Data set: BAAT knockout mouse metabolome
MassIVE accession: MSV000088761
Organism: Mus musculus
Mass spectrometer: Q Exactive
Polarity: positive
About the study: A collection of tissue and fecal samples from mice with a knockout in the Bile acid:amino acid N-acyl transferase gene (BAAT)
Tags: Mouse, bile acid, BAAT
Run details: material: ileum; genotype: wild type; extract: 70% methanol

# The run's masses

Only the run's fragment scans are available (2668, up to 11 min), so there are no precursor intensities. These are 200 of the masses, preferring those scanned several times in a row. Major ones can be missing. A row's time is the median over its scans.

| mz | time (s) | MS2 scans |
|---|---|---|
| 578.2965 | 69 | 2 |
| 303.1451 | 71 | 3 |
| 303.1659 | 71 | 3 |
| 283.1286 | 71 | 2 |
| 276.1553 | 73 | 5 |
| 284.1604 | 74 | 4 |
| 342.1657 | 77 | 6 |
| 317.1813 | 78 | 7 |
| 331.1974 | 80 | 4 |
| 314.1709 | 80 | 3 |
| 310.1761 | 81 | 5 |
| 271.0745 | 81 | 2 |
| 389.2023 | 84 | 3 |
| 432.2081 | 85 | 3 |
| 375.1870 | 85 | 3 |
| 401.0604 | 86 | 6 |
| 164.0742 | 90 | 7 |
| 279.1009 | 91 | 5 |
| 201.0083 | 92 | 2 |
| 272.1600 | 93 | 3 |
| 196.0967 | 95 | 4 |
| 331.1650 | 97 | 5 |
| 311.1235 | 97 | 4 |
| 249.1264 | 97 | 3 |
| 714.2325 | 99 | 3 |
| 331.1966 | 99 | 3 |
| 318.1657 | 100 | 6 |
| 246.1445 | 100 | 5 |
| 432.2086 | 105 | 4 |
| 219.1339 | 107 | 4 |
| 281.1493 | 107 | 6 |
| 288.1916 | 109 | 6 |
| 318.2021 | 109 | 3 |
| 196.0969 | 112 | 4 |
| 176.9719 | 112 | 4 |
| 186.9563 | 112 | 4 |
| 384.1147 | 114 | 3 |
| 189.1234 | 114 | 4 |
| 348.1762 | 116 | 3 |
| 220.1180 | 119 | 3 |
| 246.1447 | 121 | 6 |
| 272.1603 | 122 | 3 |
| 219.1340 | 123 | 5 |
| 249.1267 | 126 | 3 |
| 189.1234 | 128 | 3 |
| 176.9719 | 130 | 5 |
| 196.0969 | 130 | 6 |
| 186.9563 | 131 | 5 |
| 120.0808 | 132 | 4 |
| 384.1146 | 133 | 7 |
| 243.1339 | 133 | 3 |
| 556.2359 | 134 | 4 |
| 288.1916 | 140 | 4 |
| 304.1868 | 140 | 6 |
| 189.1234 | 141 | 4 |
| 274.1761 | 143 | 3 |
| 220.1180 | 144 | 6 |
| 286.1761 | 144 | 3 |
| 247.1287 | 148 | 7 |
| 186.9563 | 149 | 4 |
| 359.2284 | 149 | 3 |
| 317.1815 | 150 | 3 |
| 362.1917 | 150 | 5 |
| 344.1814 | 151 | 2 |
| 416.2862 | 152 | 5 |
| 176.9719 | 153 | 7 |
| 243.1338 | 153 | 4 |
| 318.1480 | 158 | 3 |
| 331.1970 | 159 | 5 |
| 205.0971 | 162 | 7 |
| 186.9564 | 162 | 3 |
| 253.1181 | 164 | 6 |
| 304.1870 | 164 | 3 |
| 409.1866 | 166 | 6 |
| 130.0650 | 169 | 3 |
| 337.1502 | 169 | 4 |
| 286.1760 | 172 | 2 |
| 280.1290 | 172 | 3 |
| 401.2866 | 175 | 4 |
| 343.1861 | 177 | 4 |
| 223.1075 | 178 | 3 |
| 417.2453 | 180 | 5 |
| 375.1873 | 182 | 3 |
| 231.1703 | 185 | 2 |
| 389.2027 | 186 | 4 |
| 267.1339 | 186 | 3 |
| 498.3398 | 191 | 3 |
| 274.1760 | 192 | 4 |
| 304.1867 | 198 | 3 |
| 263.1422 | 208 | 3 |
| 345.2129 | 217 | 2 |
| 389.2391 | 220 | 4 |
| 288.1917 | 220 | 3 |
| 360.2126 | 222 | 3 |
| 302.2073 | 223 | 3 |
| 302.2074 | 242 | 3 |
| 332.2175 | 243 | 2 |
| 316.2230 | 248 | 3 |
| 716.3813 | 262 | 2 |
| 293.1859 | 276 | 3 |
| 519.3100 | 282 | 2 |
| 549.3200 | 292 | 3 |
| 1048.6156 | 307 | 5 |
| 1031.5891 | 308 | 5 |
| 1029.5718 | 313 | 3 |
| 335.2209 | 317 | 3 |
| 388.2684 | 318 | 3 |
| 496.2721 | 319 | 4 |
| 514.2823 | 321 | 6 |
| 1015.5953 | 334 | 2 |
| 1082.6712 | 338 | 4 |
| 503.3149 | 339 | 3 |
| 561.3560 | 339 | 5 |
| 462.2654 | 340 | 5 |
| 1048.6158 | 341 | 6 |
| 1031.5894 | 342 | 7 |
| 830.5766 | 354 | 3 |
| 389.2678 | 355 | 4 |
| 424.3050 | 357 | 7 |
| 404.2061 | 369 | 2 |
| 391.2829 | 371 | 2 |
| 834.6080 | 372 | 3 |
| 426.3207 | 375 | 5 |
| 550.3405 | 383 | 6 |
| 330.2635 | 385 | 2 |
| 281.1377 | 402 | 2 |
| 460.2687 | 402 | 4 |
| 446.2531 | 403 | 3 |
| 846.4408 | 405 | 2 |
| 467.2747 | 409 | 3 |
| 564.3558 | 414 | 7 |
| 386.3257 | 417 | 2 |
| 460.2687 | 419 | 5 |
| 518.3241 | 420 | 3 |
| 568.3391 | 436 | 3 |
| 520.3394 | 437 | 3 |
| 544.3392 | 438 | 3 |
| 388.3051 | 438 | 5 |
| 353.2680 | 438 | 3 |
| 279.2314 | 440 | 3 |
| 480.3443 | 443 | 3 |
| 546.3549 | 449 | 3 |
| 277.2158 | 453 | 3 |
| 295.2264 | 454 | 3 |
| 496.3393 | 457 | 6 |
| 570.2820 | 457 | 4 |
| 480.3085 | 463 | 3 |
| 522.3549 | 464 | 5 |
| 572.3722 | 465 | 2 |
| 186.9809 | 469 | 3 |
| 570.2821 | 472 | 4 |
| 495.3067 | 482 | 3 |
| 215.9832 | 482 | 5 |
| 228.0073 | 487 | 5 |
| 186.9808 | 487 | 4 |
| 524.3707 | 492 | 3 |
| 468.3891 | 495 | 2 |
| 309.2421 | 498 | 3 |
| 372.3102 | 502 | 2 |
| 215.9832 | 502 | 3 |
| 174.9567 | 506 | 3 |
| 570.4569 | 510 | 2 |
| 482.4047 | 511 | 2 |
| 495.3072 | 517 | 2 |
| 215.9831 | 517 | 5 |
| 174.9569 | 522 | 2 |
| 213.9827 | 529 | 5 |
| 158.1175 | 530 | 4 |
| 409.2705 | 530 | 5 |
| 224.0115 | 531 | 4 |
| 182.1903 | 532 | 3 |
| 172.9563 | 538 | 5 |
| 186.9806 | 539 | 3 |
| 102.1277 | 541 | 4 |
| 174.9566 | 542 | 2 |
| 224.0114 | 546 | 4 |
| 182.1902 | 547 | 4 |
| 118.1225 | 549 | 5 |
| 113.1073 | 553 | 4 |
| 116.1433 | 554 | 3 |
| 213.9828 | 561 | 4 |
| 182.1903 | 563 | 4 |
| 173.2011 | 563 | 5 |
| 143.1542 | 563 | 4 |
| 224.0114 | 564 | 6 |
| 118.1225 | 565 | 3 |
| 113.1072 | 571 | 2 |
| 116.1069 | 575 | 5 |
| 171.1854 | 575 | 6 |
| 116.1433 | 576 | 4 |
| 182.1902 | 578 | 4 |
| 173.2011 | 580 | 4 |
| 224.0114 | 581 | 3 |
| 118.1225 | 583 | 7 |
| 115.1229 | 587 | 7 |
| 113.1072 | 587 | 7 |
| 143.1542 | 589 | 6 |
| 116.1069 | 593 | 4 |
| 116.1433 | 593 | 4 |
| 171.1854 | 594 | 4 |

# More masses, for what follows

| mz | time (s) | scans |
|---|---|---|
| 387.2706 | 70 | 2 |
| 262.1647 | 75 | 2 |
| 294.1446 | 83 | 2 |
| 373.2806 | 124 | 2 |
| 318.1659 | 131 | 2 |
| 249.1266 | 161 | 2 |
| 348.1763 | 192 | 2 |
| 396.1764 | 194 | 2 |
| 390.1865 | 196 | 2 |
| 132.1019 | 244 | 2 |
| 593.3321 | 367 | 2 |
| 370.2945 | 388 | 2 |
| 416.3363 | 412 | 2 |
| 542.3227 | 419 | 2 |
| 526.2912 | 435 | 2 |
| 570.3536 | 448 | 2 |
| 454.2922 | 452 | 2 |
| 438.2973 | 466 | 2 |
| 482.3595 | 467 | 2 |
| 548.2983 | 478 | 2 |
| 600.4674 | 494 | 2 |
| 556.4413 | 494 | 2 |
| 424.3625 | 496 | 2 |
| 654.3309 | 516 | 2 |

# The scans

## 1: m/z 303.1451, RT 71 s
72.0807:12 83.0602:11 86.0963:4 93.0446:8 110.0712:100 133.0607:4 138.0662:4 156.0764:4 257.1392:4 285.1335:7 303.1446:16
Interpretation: [M+H]+ of C15H18N4O3; a weak lead is Histidinyl-Phenylalanine, NC(Cc1cnc[nH]1)C(=O)NC(Cc1ccccc1)C(=O)O or something close to it. Estimated probability 0.52.
Peak formulas, by exact mass:
- 72.0807 = C4H10N+
- 83.0602 = C4H7N2+
- 86.0963 = C5H12N+
- 93.0446 = C5H5N2+
- 110.0712 = C5H8N3+
- 133.0607 = C4H9N2O3+
- 138.0662 = C6H8N3O+
- 257.1392 = C14H17N4O+ (CH2O2 lost)
- 285.1335 = C15H17N4O2+ (H2O lost)
- 303.1446 = C15H19N4O3+ (precursor)
Candidates for C15H18N4O3 [M+H]+, with the chance of each:
- Histidinyl-Phenylalanine, NC(Cc1cnc[nH]1)C(=O)NC(Cc1ccccc1)C(=O)O: 34%
- Phe-his, NC(Cc1ccccc1)C(=O)NC(Cc1cnc[nH]1)C(=O)O: 5%
- other: 61%

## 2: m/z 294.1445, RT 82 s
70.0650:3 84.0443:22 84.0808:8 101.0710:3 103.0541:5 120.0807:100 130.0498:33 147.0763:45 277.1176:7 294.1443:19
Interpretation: [M+H]+ of C14H19N3O4. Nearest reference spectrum Phe-Gln, NC(=O)CCC(NC(=O)C(N)Cc1ccccc1)C(=O)O; the fit is partial, so an isomer is as likely.
Peak formulas, by exact mass:
- 84.0443 = C4H6NO+
- 84.0808 = C5H10N+
- 101.0710 = C4H9N2O+
- 120.0807 = C8H10N+
- 130.0498 = C5H8NO3+
- 147.0763 = C5H11N2O3+
- 277.1176 = C14H17N2O4+ (NH3 lost)
- 294.1443 = C14H20N3O4+ (precursor)

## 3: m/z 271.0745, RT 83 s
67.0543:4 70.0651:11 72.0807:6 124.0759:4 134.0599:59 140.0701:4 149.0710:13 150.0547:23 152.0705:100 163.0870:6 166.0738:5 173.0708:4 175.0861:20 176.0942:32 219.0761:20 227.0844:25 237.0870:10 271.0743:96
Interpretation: Tentatively Cc1ncc(CO)c(C2NC(C(=O)O)CS2)c1O (C11H14N2O4S, [M+H]+). Estimated probability 0.56.
Peak formulas, by exact mass:
- 70.0651 = C4H8N+
- 72.0807 = C4H10N+
- 124.0759 = C7H10NO+
- 134.0599 = C8H8NO+
- 149.0710 = C8H9N2O+
- 150.0547 = C8H8NO2+
- 152.0705 = C8H10NO2+
- 163.0870 = C9H11N2O+
- 175.0861 = C10H11N2O+ (CH4O3S lost)
- 176.0942 = C10H12N2O+•
- 219.0761 = C11H11N2O3+
- 227.0844 = C10H15N2O2S+ (CO2 lost)
- 237.0870 = C11H13N2O4+ (H2S lost)
- 271.0743 = C11H15N2O4S+ (precursor)
Candidates for C11H14N2O4S [M+H]+, with the chance of each:
- Cc1ncc(CO)c(C2NC(C(=O)O)CS2)c1O: 56%
- Cc1ncc(CO)c(C=NC(CS)C(=O)O)c1O (in silico): 7%
- other: 37%

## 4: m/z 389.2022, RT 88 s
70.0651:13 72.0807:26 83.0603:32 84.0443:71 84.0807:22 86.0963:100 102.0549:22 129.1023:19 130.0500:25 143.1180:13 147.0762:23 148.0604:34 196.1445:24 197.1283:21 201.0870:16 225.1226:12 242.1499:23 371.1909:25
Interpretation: [M+H]+ of C16H28N4O7; a weak lead is Gln-Leu-Glu, CC(C)CC(NC(=O)C(N)CCC(N)=O)C(=O)NC(CCC(=O)O)C(=O)O or something close to it. Estimated probability 0.52.
Peak formulas, by exact mass:
- 70.0651 = C4H8N+
- 72.0807 = C4H10N+
- 83.0603 = C4H7N2+
- 84.0443 = C4H6NO+
- 84.0807 = C5H10N+
- 86.0963 = C5H12N+
- 102.0549 = C4H8NO2+
- 129.1023 = C6H13N2O+
- 130.0500 = C5H8NO3+
- 143.1180 = C7H15N2O+
- 147.0762 = C5H11N2O3+
- 148.0604 = C5H10NO4+
- 196.1445 = C10H18N3O+
- 197.1283 = C10H17N2O2+
- 201.0870 = C8H13N2O4+
- 225.1226 = C11H17N2O3+
- 242.1499 = C11H20N3O3+
- 371.1909 = C16H27N4O6+ (H2O lost)
Candidates for C16H28N4O7 [M+H]+, with the chance of each:
- Gln-Leu-Glu, CC(C)CC(NC(=O)C(N)CCC(N)=O)C(=O)NC(CCC(=O)O)C(=O)O: 41%
- Gln-Ile-Glu, CCC(C)C(NC(=O)C(N)CCC(N)=O)C(=O)NC(CCC(=O)O)C(=O)O: 4%
- other: 55%

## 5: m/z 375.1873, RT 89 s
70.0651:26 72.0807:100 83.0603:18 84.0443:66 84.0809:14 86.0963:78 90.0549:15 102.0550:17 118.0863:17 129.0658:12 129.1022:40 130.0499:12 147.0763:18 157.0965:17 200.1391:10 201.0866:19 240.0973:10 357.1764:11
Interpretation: [M+H]+ of C15H26N4O7; a weak lead is Asn-Glu-Ile, CCC(C)C(NC(=O)C(CCC(=O)O)NC(=O)C(N)CC(N)=O)C(=O)O or something close to it. Estimated probability 0.51.
Peak formulas, by exact mass:
- 70.0651 = C4H8N+
- 72.0807 = C4H10N+
- 83.0603 = C4H7N2+
- 84.0443 = C4H6NO+
- 84.0809 = C5H10N+
- 86.0963 = C5H12N+
- 90.0549 = C3H8NO2+
- 102.0550 = C4H8NO2+
- 118.0863 = C5H12NO2+
- 129.0658 = C5H9N2O2+
- 129.1022 = C6H13N2O+
- 130.0499 = C5H8NO3+
- 147.0763 = C5H11N2O3+
- 157.0965 = C7H13N2O2+
- 200.1391 = C9H18N3O2+
- 201.0866 = C8H13N2O4+
- 240.0973 = C10H14N3O4+
- 357.1764 = C15H25N4O6+ (H2O lost)

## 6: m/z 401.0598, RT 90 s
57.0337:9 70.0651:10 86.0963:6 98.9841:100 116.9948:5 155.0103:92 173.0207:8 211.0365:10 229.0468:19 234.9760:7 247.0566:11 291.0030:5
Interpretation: Tentatively bis(glycerophospho)glycerol, O=P(O)(OCC(O)CO)OCC(O)COP(=O)(O)OCC(O)CO (C9H22O13P2, [M+H]+). Estimated probability 0.63.
Peak formulas, by exact mass:
- 57.0337 = C3H5O+
- 98.9841 = H4O4P+
- 155.0103 = C3H8O5P+
- 173.0207 = C3H10O6P+
- 211.0365 = C6H12O6P+
- 229.0468 = C6H14O7P+
- 234.9760 = C3H9O8P2+
- 247.0566 = C6H16O8P+
- 291.0030 = C6H13O9P2+
Candidates for C9H22O13P2 [M+H]+, with the chance of each:
- bis(glycerophospho)glycerol, O=P(O)(OCC(O)CO)OCC(O)COP(=O)(O)OCC(O)CO: 63%
- O=P(O)(OCC(O)CO)OP(=O)(OCC(O)CO)OCC(O)CO: 8%
- other: 29%

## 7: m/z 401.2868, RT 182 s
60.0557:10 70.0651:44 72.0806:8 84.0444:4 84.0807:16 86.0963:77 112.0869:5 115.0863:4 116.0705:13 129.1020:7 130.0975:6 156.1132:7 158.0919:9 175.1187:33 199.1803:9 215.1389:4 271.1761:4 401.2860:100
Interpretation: [M+H]+ of leucylisoleucylarginine (C18H36N6O4); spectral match. CCC(C)C(NC(=O)C(N)CC(C)C)C(=O)NC(CCCN=C(N)N)C(=O)O Ambiguous: leucylleucylarginine (CC(C)CC(N)C(=O)NC(CC(C)C)C(=O)NC(CCCN=C(N)N)C(=O)O) fits too.
Peak formulas, by exact mass:
- 70.0651 = C4H8N+
- 72.0806 = C4H10N+
- 84.0444 = C4H6NO+
- 84.0807 = C5H10N+
- 86.0963 = C5H12N+
- 112.0869 = C5H10N3+
- 115.0863 = C5H11N2O+
- 116.0705 = C5H10NO2+
- 129.1020 = C6H13N2O+
- 130.0975 = C5H12N3O+
- 156.1132 = C7H14N3O+
- 158.0919 = C6H12N3O2+
- 175.1187 = C6H15N4O2+
- 199.1803 = C11H23N2O+
- 271.1761 = C12H23N4O3+
- 401.2860 = C18H37N6O4+ (precursor)

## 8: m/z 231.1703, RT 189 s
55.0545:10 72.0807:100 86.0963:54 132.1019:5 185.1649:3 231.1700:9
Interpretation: ValylIsoleucine, C11H22N2O3, [M+H]+, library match (level 2). SMILES CCC(C)C(NC(=O)C(N)C(C)C)C(=O)O Regioisomers cannot be ruled out by MS2.
Peak formulas, by exact mass:
- 55.0545 = C4H7+
- 72.0807 = C4H10N+
- 86.0963 = C5H12N+
- 132.1019 = C6H14NO2+ (C5H9NO lost)
- 185.1649 = C10H21N2O+ (CH2O2 lost)
- 231.1700 = C11H23N2O3+ (precursor)

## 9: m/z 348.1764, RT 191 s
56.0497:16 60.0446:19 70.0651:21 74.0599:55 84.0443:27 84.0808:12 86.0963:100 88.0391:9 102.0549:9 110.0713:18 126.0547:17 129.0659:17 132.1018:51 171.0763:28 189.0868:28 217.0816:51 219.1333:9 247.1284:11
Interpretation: [M+H]+ of C14H25N3O7; a weak lead is Thr-Asp-Ile, CCC(C)C(NC(=O)C(CC(=O)O)NC(=O)C(N)C(C)O)C(=O)O or something close to it. Estimated probability 0.52. Class: Polypeptides.
Peak formulas, by exact mass:
- 56.0497 = C3H6N+
- 60.0446 = C2H6NO+
- 70.0651 = C4H8N+
- 74.0599 = C3H8NO+
- 84.0443 = C4H6NO+
- 84.0808 = C5H10N+
- 86.0963 = C5H12N+
- 88.0391 = C3H6NO2+
- 102.0549 = C4H8NO2+
- 110.0713 = C5H8N3+
- 126.0547 = C6H8NO2+
- 129.0659 = C5H9N2O2+
- 132.1018 = C6H14NO2+
- 171.0763 = C7H11N2O3+
- 189.0868 = C7H13N2O4+
- 217.0816 = C8H13N2O5+
- 219.1333 = C9H19N2O4+
- 247.1284 = C10H19N2O5+
Candidates for C14H25N3O7 [M+H]+, with the chance of each:
- Thr-Asp-Ile, CCC(C)C(NC(=O)C(CC(=O)O)NC(=O)C(N)C(C)O)C(=O)O: 29%
- Thr-Asp-Leu, CC(C)CC(NC(=O)C(CC(=O)O)NC(=O)C(N)C(C)O)C(=O)O: 10%
- other: 61%

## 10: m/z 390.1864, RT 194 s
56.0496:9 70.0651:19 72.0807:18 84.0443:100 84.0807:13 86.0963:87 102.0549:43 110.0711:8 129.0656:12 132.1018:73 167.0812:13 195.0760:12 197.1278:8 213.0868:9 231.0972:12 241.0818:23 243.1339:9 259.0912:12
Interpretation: [M+H]+ of C16H27N3O8; a weak lead is Glu-Glu-Leu, CC(C)CC(NC(=O)C(CCC(=O)O)NC(=O)C(N)CCC(=O)O)C(=O)O or something close to it. Estimated probability 0.52. Class: Polypeptides.
Peak formulas, by exact mass:
- 56.0496 = C3H6N+
- 70.0651 = C4H8N+
- 72.0807 = C4H10N+
- 84.0443 = C4H6NO+
- 84.0807 = C5H10N+
- 86.0963 = C5H12N+
- 102.0549 = C4H8NO2+
- 110.0711 = C5H8N3+
- 129.0656 = C5H9N2O2+
- 132.1018 = C6H14NO2+
- 167.0812 = C8H11N2O2+
- 195.0760 = C9H11N2O3+
- 197.1278 = C10H17N2O2+
- 213.0868 = C9H13N2O4+
- 231.0972 = C9H15N2O5+
- 241.0818 = C10H13N2O5+
- 243.1339 = C11H19N2O4+
Candidates for C16H27N3O8 [M+H]+, with the chance of each:
- Glu-Glu-Leu, CC(C)CC(NC(=O)C(CCC(=O)O)NC(=O)C(N)CCC(=O)O)C(=O)O: 30%
- Glu-Glu-Ile, CCC(C)C(NC(=O)C(CCC(=O)O)NC(=O)C(N)CCC(=O)O)C(=O)O: 5%
- other: 65%

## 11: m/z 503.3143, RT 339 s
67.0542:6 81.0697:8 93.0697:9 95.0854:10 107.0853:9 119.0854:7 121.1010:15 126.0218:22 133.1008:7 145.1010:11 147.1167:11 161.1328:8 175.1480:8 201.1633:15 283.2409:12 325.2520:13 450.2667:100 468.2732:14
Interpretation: Tentatively CC(CC(=O)NCCS(=O)(=O)O)C1CCC2C3C(O)CC4CC(O)CCC4(C)C3CCC12C (C25H43NO6S, [M+NH4]+). Estimated probability 0.61.
Peak formulas, by exact mass:
- 67.0542 = C5H7+
- 81.0697 = C6H9+
- 93.0697 = C7H9+
- 95.0854 = C7H11+
- 107.0853 = C8H11+
- 119.0854 = C9H11+
- 121.1010 = C9H13+
- 126.0218 = C2H8NO3S+
- 133.1008 = C10H13+
- 145.1010 = C11H13+
- 147.1167 = C11H15+
- 161.1328 = C12H17+
- 175.1480 = C13H19+
- 201.1633 = C15H21+
- 325.2520 = C23H33O+
- 450.2667 = C25H40NO4S+ (2 H2O + NH3 lost)
Candidates for C25H43NO6S [M+NH4]+, with the chance of each:
- CC(CC(=O)NCCS(=O)(=O)O)C1CCC2C3C(O)CC4CC(O)CCC4(C)C3CCC12C: 61%
- CC(CC(=O)NCCS(=O)(=O)O)C1CCC2C1C(C)CC1C2C(O)CC2CC(O)CCC21C: 8%
- other: 31%

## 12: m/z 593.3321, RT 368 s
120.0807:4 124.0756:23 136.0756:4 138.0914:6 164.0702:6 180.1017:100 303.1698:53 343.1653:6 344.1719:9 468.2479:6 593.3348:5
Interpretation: [M+H]+ of C33H44N4O6, probably Urobilinogen, CCC1=C(C)C(Cc2[nH]c(Cc3[nH]c(CC4NC(=O)C(C)=C4CC)c(C)c3CCC(=O)O)c(CCC(=O)O)c2C)NC1=O. Estimated probability 0.71.
Peak formulas, by exact mass:
- 124.0756 = C7H10NO+
- 138.0914 = C8H12NO+
- 164.0702 = C9H10NO2+
- 180.1017 = C10H14NO2+
- 303.1698 = C17H23N2O3+
- 343.1653 = C19H23N2O4+
- 468.2479 = C26H34N3O5+
- 593.3348 = C33H45N4O6+ (precursor)
Candidates for C33H44N4O6 [M+H]+, with the chance of each:
- Urobilinogen, CCC1=C(C)C(Cc2[nH]c(Cc3[nH]c(CC4NC(=O)C(C)=C4CC)c(C)c3CCC(=O)O)c(CCC(=O)O)c2C)NC1=O: 71%
- CCC1=C(C)C(Cc2[nH]c(Cc3[nH]c(CC4NC(=O)C(CC)=C4C)c(C)c3CCC(=O)O)c(CCC(=O)O)c2C)NC1=O: 6%
- other: 23%

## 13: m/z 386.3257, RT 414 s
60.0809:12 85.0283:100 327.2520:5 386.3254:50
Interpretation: acylcarnitine; CAR 15:0; C22H43NO4; [M+H]+.
Peak formulas, by exact mass:
- 60.0809 = C3H10N+
- 85.0283 = C4H5O2+
- 327.2520 = C19H35O4+ (C3H9N lost)
- 386.3254 = C22H44NO4+ (precursor)

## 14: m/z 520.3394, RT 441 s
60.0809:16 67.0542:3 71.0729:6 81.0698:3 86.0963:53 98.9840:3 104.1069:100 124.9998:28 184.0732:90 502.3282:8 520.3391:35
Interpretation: LPC 18:2, C26H50NO7P, [M+H]+; lysophosphatidylcholine by its class-specific fragments.
Peak formulas, by exact mass:
- 60.0809 = C3H10N+
- 86.0963 = C5H12N+
- 104.1069 = C5H14NO+
- 124.9998 = C2H6O4P+
- 184.0732 = C5H15NO4P+
- 502.3282 = C26H49NO6P+ (H2O lost)
- 520.3391 = C26H51NO7P+ (precursor)

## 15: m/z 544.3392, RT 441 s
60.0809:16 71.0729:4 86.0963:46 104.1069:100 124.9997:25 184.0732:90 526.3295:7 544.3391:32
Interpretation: Lipid: LPC 20:4 (C28H50NO7P, [M+H]+). The chain is known only by its carbons and double bonds.
Peak formulas, by exact mass:
- 60.0809 = C3H10N+
- 86.0963 = C5H12N+
- 104.1069 = C5H14NO+
- 124.9997 = C2H6O4P+
- 184.0732 = C5H15NO4P+
- 526.3295 = C28H49NO6P+ (H2O lost)
- 544.3391 = C28H51NO7P+ (precursor)

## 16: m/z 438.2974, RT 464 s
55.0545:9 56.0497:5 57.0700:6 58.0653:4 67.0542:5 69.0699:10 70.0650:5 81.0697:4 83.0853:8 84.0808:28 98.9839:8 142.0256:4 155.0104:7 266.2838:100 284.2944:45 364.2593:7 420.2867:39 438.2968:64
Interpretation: C21H44NO6P, [M+H]+: LPE O-16:1 or an isomer (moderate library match).
Peak formulas, by exact mass:
- 81.0697 = C6H9+
- 83.0853 = C6H11+
- 84.0808 = C5H10N+
- 98.9839 = H4O4P+
- 142.0256 = C2H9NO4P+
- 155.0104 = C3H8O5P+
- 266.2838 = C18H36N+
- 284.2944 = C18H38NO+
- 420.2867 = C21H43NO5P+ (H2O lost)
- 438.2968 = C21H45NO6P+ (precursor)

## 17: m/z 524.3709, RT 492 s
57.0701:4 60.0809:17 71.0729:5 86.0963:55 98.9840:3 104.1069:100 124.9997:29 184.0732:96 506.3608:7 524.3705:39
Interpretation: Fragments are those of a lysophosphatidylcholine. Mass fits LPC 18:0, C26H54NO7P, as [M+H]+.
Peak formulas, by exact mass:
- 57.0701 = C4H9+
- 60.0809 = C3H10N+
- 86.0963 = C5H12N+
- 104.1069 = C5H14NO+
- 124.9997 = C2H6O4P+
- 184.0732 = C5H15NO4P+
- 506.3608 = C26H53NO6P+ (H2O lost)
- 524.3705 = C26H55NO7P+ (precursor)

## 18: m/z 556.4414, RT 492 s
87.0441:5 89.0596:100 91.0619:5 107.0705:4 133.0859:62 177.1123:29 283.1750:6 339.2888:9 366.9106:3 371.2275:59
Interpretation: Likely Octaethylene glycol monododecyl ether, CCCCCCCCCCCCOCCOCCOCCOCCOCCOCCOCCOCCO or a close isomer (C28H58O9, [M+NH4]+). Estimated probability 0.74.
Peak formulas, by exact mass:
- 87.0441 = C4H7O2+
- 89.0596 = C4H9O2+
- 107.0705 = C4H11O3+
- 133.0859 = C6H13O3+
- 177.1123 = C8H17O4+
- 283.1750 = C12H27O7+
- 371.2275 = C16H35O9+

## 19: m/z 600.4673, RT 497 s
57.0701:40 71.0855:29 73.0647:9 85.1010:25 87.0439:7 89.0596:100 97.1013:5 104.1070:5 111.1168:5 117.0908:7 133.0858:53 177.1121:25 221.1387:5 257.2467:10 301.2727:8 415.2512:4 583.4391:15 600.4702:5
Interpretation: [M+NH4]+, C30H62O10, CCCCCCCCCCCCOCCOCCOCCOCCOCCOCCOCCOCCOCCO, Polidocanol [level 2] Chain isomers are possible.
Peak formulas, by exact mass:
- 57.0701 = C4H9+
- 71.0855 = C5H11+
- 73.0647 = C4H9O+
- 85.1010 = C6H13+
- 89.0596 = C4H9O2+
- 117.0908 = C6H13O2+
- 133.0858 = C6H13O3+
- 177.1121 = C8H17O4+
- 257.2467 = C16H33O2+
- 301.2727 = C18H37O3+
- 583.4391 = C30H63O10+ (NH3 lost)
- 600.4702 = C30H66NO10+ (precursor)

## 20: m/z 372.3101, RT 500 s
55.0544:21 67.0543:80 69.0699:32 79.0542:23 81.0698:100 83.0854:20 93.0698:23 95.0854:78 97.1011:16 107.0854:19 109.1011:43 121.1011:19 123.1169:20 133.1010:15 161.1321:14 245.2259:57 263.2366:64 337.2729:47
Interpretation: [M+NH4]+ of C21H38O4. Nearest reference: MG 18:2; the fit is partial.
Peak formulas, by exact mass:
- 79.0542 = C6H7+
- 81.0698 = C6H9+
- 83.0854 = C6H11+
- 93.0698 = C7H9+
- 95.0854 = C7H11+
- 97.1011 = C7H13+
- 107.0854 = C8H11+
- 109.1011 = C8H13+
- 121.1011 = C9H13+
- 123.1169 = C9H15+
- 133.1010 = C10H13+
- 161.1321 = C12H17+
- 245.2259 = C18H29+
- 263.2366 = C18H31O+
- 337.2729 = C21H37O3+ (H2O + NH3 lost)

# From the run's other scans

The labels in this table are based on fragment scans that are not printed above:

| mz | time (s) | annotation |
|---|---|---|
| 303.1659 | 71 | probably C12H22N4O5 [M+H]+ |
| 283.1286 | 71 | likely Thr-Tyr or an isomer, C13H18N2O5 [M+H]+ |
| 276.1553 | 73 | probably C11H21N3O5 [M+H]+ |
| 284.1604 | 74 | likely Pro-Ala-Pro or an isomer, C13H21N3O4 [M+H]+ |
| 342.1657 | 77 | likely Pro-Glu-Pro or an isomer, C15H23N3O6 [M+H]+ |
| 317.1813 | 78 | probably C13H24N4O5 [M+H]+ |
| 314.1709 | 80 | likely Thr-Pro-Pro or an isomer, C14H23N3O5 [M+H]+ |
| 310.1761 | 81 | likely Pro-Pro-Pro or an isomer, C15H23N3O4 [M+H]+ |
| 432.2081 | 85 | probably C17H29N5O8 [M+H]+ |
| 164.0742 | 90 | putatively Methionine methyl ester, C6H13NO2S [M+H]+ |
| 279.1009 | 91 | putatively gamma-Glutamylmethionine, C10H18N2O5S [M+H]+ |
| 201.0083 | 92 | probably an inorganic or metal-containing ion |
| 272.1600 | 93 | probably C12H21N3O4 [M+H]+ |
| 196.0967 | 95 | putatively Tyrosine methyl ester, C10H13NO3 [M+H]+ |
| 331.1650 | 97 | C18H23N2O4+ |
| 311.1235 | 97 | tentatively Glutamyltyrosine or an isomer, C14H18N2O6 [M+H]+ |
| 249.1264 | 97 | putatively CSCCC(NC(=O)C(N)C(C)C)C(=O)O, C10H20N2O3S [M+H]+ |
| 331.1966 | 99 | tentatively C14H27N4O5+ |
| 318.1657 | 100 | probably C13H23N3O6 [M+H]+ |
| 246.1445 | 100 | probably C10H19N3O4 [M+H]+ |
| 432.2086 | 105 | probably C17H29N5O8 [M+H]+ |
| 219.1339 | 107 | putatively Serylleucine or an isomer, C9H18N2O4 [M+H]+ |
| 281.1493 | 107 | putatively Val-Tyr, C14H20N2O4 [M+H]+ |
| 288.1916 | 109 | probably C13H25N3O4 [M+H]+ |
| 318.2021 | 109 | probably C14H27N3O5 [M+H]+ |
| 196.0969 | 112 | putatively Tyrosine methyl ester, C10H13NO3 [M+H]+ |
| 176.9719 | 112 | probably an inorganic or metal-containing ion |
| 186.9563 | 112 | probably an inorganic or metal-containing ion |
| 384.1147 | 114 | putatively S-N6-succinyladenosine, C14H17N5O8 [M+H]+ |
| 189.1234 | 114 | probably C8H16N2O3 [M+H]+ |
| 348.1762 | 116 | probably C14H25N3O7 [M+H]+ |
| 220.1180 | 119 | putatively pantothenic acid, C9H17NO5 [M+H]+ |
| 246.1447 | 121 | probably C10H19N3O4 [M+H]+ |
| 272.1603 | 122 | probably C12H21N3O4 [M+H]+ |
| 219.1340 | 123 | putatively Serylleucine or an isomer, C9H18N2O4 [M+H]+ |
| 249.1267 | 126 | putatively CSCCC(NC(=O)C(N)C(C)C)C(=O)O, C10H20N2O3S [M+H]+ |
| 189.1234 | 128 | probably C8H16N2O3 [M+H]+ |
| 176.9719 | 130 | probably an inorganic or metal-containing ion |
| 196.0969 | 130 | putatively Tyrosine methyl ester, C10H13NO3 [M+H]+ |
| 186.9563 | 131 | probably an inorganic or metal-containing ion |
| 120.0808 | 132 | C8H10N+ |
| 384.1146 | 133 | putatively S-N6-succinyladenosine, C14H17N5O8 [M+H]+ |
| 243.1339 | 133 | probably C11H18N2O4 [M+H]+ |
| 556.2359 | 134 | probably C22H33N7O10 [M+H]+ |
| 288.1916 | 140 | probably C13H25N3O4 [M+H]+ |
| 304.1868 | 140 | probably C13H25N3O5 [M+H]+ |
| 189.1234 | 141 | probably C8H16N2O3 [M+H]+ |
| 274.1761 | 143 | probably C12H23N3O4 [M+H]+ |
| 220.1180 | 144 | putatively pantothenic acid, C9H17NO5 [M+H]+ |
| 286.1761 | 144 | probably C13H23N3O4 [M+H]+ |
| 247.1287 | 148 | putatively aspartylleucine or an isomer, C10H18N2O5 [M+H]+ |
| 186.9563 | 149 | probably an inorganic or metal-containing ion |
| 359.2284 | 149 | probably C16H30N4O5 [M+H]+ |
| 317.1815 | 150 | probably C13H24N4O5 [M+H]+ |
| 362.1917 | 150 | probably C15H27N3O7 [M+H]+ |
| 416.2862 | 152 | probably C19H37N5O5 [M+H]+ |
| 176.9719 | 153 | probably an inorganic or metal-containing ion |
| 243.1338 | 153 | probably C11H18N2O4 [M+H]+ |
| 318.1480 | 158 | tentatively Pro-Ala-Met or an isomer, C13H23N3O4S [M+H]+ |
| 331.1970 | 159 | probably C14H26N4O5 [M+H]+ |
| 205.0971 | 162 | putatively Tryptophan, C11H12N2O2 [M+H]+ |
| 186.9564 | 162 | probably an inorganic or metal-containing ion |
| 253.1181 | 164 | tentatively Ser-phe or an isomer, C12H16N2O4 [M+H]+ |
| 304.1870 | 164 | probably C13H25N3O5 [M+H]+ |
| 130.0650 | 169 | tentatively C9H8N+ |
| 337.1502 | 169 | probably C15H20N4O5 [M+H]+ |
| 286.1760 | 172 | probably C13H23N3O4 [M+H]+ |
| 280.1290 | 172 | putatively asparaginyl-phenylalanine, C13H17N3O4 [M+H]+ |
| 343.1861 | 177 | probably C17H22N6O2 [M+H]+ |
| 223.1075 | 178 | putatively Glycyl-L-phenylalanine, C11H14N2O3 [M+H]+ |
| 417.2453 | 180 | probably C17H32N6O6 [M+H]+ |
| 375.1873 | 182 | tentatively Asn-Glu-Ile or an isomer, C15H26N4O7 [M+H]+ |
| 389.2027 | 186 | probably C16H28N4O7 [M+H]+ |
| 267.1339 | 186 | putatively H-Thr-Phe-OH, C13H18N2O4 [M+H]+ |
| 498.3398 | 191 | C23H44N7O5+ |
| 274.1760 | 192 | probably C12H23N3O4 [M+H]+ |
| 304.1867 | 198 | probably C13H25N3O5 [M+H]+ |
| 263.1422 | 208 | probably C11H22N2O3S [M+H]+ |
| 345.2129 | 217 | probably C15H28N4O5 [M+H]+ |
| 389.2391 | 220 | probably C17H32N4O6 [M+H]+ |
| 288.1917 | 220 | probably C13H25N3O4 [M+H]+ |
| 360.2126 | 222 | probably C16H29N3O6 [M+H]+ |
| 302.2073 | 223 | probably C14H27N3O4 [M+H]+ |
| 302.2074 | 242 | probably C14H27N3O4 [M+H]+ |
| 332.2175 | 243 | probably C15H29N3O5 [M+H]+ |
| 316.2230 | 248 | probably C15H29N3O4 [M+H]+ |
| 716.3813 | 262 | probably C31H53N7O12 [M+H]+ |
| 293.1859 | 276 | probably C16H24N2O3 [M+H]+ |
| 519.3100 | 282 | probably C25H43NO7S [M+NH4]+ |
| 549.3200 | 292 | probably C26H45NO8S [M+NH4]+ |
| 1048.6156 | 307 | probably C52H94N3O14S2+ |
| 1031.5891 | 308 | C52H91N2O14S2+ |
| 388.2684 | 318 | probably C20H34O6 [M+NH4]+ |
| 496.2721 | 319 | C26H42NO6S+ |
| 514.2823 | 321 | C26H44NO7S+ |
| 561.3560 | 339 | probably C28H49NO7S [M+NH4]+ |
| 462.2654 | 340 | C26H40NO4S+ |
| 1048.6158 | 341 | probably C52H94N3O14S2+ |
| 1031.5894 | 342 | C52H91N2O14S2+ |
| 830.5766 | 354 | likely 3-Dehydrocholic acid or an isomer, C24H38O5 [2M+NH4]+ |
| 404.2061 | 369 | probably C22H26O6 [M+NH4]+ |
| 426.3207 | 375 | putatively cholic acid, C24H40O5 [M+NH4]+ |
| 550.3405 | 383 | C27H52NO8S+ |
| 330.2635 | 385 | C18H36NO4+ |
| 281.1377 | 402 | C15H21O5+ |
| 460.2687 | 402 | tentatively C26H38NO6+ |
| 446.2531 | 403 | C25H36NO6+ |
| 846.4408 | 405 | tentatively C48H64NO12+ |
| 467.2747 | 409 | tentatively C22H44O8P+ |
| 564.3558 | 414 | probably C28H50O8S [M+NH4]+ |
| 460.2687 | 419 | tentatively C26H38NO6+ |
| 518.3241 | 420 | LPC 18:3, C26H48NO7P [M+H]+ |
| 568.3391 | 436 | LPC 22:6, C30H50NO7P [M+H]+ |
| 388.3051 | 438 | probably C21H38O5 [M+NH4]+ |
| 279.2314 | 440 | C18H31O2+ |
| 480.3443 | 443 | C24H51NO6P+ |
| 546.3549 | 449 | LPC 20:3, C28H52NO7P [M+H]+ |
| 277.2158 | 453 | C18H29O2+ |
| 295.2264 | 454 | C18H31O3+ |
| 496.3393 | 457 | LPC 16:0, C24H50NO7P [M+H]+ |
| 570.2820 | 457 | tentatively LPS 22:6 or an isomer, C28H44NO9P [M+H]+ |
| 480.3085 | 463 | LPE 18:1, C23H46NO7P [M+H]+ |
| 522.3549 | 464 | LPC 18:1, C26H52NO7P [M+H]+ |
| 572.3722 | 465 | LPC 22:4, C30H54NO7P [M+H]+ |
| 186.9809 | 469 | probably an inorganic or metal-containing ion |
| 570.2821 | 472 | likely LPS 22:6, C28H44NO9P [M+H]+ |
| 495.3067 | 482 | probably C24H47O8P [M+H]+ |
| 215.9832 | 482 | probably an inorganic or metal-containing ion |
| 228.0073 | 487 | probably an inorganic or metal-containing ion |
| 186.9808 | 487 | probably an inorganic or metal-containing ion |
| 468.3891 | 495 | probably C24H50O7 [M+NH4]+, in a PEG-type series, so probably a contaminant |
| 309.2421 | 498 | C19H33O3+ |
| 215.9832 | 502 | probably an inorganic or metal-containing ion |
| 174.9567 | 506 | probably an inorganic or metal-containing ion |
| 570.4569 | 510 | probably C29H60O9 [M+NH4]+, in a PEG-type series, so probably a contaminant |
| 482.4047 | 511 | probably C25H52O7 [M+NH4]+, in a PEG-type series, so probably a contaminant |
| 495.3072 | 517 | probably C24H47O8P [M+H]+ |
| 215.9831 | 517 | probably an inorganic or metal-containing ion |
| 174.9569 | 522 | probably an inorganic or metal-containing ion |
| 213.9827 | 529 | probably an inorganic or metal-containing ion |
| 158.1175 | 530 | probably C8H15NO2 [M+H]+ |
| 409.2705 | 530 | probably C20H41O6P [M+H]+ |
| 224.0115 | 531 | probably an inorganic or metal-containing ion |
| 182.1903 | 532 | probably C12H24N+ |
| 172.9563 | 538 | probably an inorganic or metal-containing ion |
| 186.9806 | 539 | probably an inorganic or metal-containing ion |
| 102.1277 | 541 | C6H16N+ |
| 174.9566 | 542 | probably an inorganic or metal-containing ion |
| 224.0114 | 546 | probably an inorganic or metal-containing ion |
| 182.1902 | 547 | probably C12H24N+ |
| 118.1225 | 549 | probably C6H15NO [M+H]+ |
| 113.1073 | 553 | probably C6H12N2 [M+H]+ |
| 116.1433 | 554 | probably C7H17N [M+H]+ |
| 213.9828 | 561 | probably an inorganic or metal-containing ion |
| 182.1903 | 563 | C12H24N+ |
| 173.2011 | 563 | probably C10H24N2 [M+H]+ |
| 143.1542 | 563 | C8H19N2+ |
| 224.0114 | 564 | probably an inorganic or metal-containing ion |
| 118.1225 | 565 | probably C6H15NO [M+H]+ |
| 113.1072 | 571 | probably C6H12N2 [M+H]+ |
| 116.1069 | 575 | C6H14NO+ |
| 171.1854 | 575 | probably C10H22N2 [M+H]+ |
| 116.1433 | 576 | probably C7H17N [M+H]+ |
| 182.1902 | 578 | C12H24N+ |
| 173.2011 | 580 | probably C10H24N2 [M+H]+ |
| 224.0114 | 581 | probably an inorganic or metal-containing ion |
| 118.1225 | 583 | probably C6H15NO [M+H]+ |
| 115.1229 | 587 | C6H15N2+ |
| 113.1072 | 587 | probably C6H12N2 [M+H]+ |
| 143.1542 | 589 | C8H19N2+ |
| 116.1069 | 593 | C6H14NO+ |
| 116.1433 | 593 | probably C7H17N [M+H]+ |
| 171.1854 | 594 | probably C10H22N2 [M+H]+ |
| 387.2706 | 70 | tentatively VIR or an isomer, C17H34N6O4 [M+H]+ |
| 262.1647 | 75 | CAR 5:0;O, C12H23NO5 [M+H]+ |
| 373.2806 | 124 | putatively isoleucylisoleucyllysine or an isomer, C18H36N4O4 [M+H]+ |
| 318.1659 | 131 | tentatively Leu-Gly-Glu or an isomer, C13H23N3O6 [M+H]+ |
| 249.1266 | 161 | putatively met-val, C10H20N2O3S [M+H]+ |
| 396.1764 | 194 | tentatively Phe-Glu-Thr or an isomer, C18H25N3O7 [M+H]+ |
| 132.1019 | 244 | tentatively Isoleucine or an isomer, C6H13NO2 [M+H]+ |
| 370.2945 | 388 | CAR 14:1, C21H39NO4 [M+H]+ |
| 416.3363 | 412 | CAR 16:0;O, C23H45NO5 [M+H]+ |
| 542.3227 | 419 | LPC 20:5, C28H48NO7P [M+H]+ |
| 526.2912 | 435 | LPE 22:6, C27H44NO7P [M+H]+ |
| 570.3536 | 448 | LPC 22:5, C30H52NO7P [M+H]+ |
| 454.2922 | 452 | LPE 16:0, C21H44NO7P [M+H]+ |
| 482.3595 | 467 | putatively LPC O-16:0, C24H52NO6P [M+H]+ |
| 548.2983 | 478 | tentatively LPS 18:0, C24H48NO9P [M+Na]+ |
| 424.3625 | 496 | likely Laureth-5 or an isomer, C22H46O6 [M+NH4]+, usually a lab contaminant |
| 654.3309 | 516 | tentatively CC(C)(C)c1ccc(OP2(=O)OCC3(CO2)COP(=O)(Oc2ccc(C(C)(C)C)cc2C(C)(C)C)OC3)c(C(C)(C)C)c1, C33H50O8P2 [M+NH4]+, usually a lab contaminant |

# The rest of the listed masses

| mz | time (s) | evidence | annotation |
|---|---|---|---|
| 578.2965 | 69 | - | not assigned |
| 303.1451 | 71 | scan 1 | tentatively Histidinyl-Phenylalanine or an isomer, C15H18N4O3 [M+H]+ |
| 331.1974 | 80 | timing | probably [M+NH4]+ of the molecule that gives 314.1709 (likely Thr-Pro-Pro or an isomer) |
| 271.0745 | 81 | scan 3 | tentatively Cc1ncc(CO)c(C2NC(C(=O)O)CS2)c1O, C11H14N2O4S [M+H]+ |
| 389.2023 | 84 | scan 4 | tentatively Gln-Leu-Glu or an isomer, C16H28N4O7 [M+H]+ |
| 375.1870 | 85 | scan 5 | tentatively Asn-Glu-Ile or an isomer, C15H26N4O7 [M+H]+ |
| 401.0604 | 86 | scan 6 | tentatively bis(glycerophospho)glycerol, C9H22O13P2 [M+H]+ |
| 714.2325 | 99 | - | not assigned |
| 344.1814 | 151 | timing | probably [M+H-H2O]+ of the molecule that gives 362.1917 (C15H27N3O7) |
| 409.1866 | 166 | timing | probably [2M+H]+ of the molecule that gives 205.0971 (putatively Tryptophan) |
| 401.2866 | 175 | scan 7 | putatively leucylisoleucylarginine or an isomer, C18H36N6O4 [M+H]+ |
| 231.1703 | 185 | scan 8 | putatively ValylIsoleucine or an isomer, C11H22N2O3 [M+H]+ |
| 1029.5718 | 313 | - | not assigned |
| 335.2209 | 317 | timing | probably [M+H-2H2O]+ of the molecule that gives 388.2684 (C20H34O6) |
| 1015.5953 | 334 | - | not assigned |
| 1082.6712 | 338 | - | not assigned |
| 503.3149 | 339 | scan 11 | tentatively CC(CC(=O)NCCS(=O)(=O)O)C1CCC2C3C(O)CC4CC(O)CCC4(C)C3CCC12C, C25H43NO6S [M+NH4]+ |
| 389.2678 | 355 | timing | probably [M+H-H2O]+ of the molecule that gives 830.5766 (likely 3-Dehydrocholic acid or an isomer) |
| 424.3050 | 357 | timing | probably [M+NH4]+ of the molecule that gives 830.5766 (likely 3-Dehydrocholic acid or an isomer) |
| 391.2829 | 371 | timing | probably [M+H-H2O]+ of the molecule that gives 426.3207 (putatively cholic acid) |
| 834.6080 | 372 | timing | probably [2M+NH4]+ of the molecule that gives 426.3207 (putatively cholic acid) |
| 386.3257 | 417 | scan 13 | CAR 15:0, C22H43NO4 [M+H]+ |
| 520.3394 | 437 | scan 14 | LPC 18:2, C26H50NO7P [M+H]+ |
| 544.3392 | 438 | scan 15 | LPC 20:4, C28H50NO7P [M+H]+ |
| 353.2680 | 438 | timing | probably [M+H-H2O]+ of the molecule that gives 388.3051 (C21H38O5) |
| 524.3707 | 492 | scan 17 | LPC 18:0, C26H54NO7P [M+H]+ |
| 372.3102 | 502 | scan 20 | tentatively MG 18:2 or an isomer, C21H38O4 [M+NH4]+ |
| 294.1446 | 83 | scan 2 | tentatively Phe-Gln or an isomer, C14H19N3O4 [M+H]+ |
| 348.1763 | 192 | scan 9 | tentatively Thr-Asp-Ile or an isomer, C14H25N3O7 [M+H]+ |
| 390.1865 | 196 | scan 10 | tentatively Glu-Glu-Leu or an isomer, C16H27N3O8 [M+H]+ |
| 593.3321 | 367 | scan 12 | likely Urobilinogen, C33H44N4O6 [M+H]+ |
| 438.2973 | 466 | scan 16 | tentatively LPE O-16:1 or an isomer, C21H44NO6P [M+H]+ |
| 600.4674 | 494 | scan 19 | putatively Polidocanol or an isomer, C30H62O10 [M+NH4]+, usually a lab contaminant |
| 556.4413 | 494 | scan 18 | likely Octaethylene glycol monododecyl ether or an isomer, C28H58O9 [M+NH4]+, usually a lab contaminant |

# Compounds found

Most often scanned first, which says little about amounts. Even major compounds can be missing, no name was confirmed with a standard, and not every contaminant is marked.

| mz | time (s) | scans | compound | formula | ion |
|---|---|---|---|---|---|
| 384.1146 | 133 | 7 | putatively S-N6-succinyladenosine | C14H17N5O8 | [M+H]+ |
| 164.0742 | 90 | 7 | putatively Methionine methyl ester | C6H13NO2S | [M+H]+ |
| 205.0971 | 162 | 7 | putatively Tryptophan | C11H12N2O2 | [M+H]+ |
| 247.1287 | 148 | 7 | putatively aspartylleucine or an isomer | C10H18N2O5 | [M+H]+ |
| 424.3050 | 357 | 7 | likely 3-Dehydrocholic acid or an isomer | C24H38O5 | probably [M+NH4]+ |
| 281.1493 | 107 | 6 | putatively Val-Tyr | C14H20N2O4 | [M+H]+ |
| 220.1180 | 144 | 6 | putatively pantothenic acid | C9H17NO5 | [M+H]+ |
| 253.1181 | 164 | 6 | tentatively Ser-phe or an isomer | C12H16N2O4 | [M+H]+ |
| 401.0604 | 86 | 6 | tentatively bis(glycerophospho)glycerol | C9H22O13P2 | [M+H]+ |
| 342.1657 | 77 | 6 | likely Pro-Glu-Pro or an isomer | C15H23N3O6 | [M+H]+ |
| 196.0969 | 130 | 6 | putatively Tyrosine methyl ester | C10H13NO3 | [M+H]+ |
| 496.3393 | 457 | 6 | LPC 16:0 | C24H50NO7P | [M+H]+ |
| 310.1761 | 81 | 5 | likely Pro-Pro-Pro or an isomer | C15H23N3O4 | [M+H]+ |
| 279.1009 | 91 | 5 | putatively gamma-Glutamylmethionine | C10H18N2O5S | [M+H]+ |
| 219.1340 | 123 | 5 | putatively Serylleucine or an isomer | C9H18N2O4 | [M+H]+ |
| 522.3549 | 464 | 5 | LPC 18:1 | C26H52NO7P | [M+H]+ |
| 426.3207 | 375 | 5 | putatively cholic acid | C24H40O5 | [M+NH4]+ |
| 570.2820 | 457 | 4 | tentatively LPS 22:6 or an isomer | C28H44NO9P | [M+H]+ |
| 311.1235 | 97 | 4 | tentatively Glutamyltyrosine or an isomer | C14H18N2O6 | [M+H]+ |
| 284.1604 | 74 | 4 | likely Pro-Ala-Pro or an isomer | C13H21N3O4 | [M+H]+ |
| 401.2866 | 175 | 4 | putatively leucylisoleucylarginine or an isomer | C18H36N6O4 | [M+H]+ |
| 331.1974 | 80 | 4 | likely Thr-Pro-Pro or an isomer | C14H23N3O5 | probably [M+NH4]+ |
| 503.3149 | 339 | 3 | tentatively CC(CC(=O)NCCS(=O)(=O)O)C1CCC2C3C(O)CC4CC(O)CCC4(C)C3CCC12C | C25H43NO6S | [M+NH4]+ |
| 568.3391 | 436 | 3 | LPC 22:6 | C30H50NO7P | [M+H]+ |
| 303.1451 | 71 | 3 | tentatively Histidinyl-Phenylalanine or an isomer | C15H18N4O3 | [M+H]+ |
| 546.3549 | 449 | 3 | LPC 20:3 | C28H52NO7P | [M+H]+ |
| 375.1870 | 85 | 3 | tentatively Asn-Glu-Ile or an isomer | C15H26N4O7 | [M+H]+ |
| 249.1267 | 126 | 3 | putatively CSCCC(NC(=O)C(N)C(C)C)C(=O)O | C10H20N2O3S | [M+H]+ |
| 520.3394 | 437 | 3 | LPC 18:2 | C26H50NO7P | [M+H]+ |
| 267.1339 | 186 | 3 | putatively H-Thr-Phe-OH | C13H18N2O4 | [M+H]+ |
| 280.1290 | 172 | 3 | putatively asparaginyl-phenylalanine | C13H17N3O4 | [M+H]+ |
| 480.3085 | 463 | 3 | LPE 18:1 | C23H46NO7P | [M+H]+ |
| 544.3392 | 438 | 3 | LPC 20:4 | C28H50NO7P | [M+H]+ |
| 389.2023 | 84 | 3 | tentatively Gln-Leu-Glu or an isomer | C16H28N4O7 | [M+H]+ |
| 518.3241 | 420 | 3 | LPC 18:3 | C26H48NO7P | [M+H]+ |
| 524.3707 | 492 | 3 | LPC 18:0 | C26H54NO7P | [M+H]+ |
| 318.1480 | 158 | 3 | tentatively Pro-Ala-Met or an isomer | C13H23N3O4S | [M+H]+ |
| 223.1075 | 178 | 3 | putatively Glycyl-L-phenylalanine | C11H14N2O3 | [M+H]+ |
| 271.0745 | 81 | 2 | tentatively Cc1ncc(CO)c(C2NC(C(=O)O)CS2)c1O | C11H14N2O4S | [M+H]+ |
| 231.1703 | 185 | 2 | putatively ValylIsoleucine or an isomer | C11H22N2O3 | [M+H]+ |
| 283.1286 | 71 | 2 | likely Thr-Tyr or an isomer | C13H18N2O5 | [M+H]+ |
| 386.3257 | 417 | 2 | CAR 15:0 | C22H43NO4 | [M+H]+ |
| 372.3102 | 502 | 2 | tentatively MG 18:2 or an isomer | C21H38O4 | [M+NH4]+ |
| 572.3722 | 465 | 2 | LPC 22:4 | C30H54NO7P | [M+H]+ |
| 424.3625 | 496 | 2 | likely Laureth-5 or an isomer, usually a lab contaminant | C22H46O6 | [M+NH4]+ |
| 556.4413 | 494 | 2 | likely Octaethylene glycol monododecyl ether or an isomer, usually a lab contaminant | C28H58O9 | [M+NH4]+ |
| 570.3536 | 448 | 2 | LPC 22:5 | C30H52NO7P | [M+H]+ |
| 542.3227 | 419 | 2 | LPC 20:5 | C28H48NO7P | [M+H]+ |
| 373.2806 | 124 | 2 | putatively isoleucylisoleucyllysine or an isomer | C18H36N4O4 | [M+H]+ |
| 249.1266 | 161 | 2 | putatively met-val | C10H20N2O3S | [M+H]+ |
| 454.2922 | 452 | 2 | LPE 16:0 | C21H44NO7P | [M+H]+ |
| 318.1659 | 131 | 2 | tentatively Leu-Gly-Glu or an isomer | C13H23N3O6 | [M+H]+ |
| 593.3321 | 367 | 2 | likely Urobilinogen | C33H44N4O6 | [M+H]+ |
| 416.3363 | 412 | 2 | CAR 16:0;O | C23H45NO5 | [M+H]+ |
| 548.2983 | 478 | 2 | tentatively LPS 18:0 | C24H48NO9P | [M+Na]+ |
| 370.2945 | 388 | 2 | CAR 14:1 | C21H39NO4 | [M+H]+ |
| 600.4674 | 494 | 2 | putatively Polidocanol or an isomer, usually a lab contaminant | C30H62O10 | [M+NH4]+ |
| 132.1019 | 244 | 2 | tentatively Isoleucine or an isomer | C6H13NO2 | [M+H]+ |
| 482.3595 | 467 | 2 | putatively LPC O-16:0 | C24H52NO6P | [M+H]+ |
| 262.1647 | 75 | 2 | CAR 5:0;O | C12H23NO5 | [M+H]+ |
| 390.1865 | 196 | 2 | tentatively Glu-Glu-Leu or an isomer | C16H27N3O8 | [M+H]+ |
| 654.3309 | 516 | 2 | tentatively CC(C)(C)c1ccc(OP2(=O)OCC3(CO2)COP(=O)(Oc2ccc(C(C)(C)C)cc2C(C)(C)C)OC3)c(C(C)(C)C)c1, usually a lab contaminant | C33H50O8P2 | [M+NH4]+ |
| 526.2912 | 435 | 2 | LPE 22:6 | C27H44NO7P | [M+H]+ |
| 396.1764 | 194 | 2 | tentatively Phe-Glu-Thr or an isomer | C18H25N3O7 | [M+H]+ |
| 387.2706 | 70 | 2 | tentatively VIR or an isomer | C17H34N6O4 | [M+H]+ |
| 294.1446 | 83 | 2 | tentatively Phe-Gln or an isomer | C14H19N3O4 | [M+H]+ |
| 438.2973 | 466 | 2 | tentatively LPE O-16:1 or an isomer | C21H44NO6P | [M+H]+ |
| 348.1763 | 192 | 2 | tentatively Thr-Asp-Ile or an isomer | C14H25N3O7 | [M+H]+ |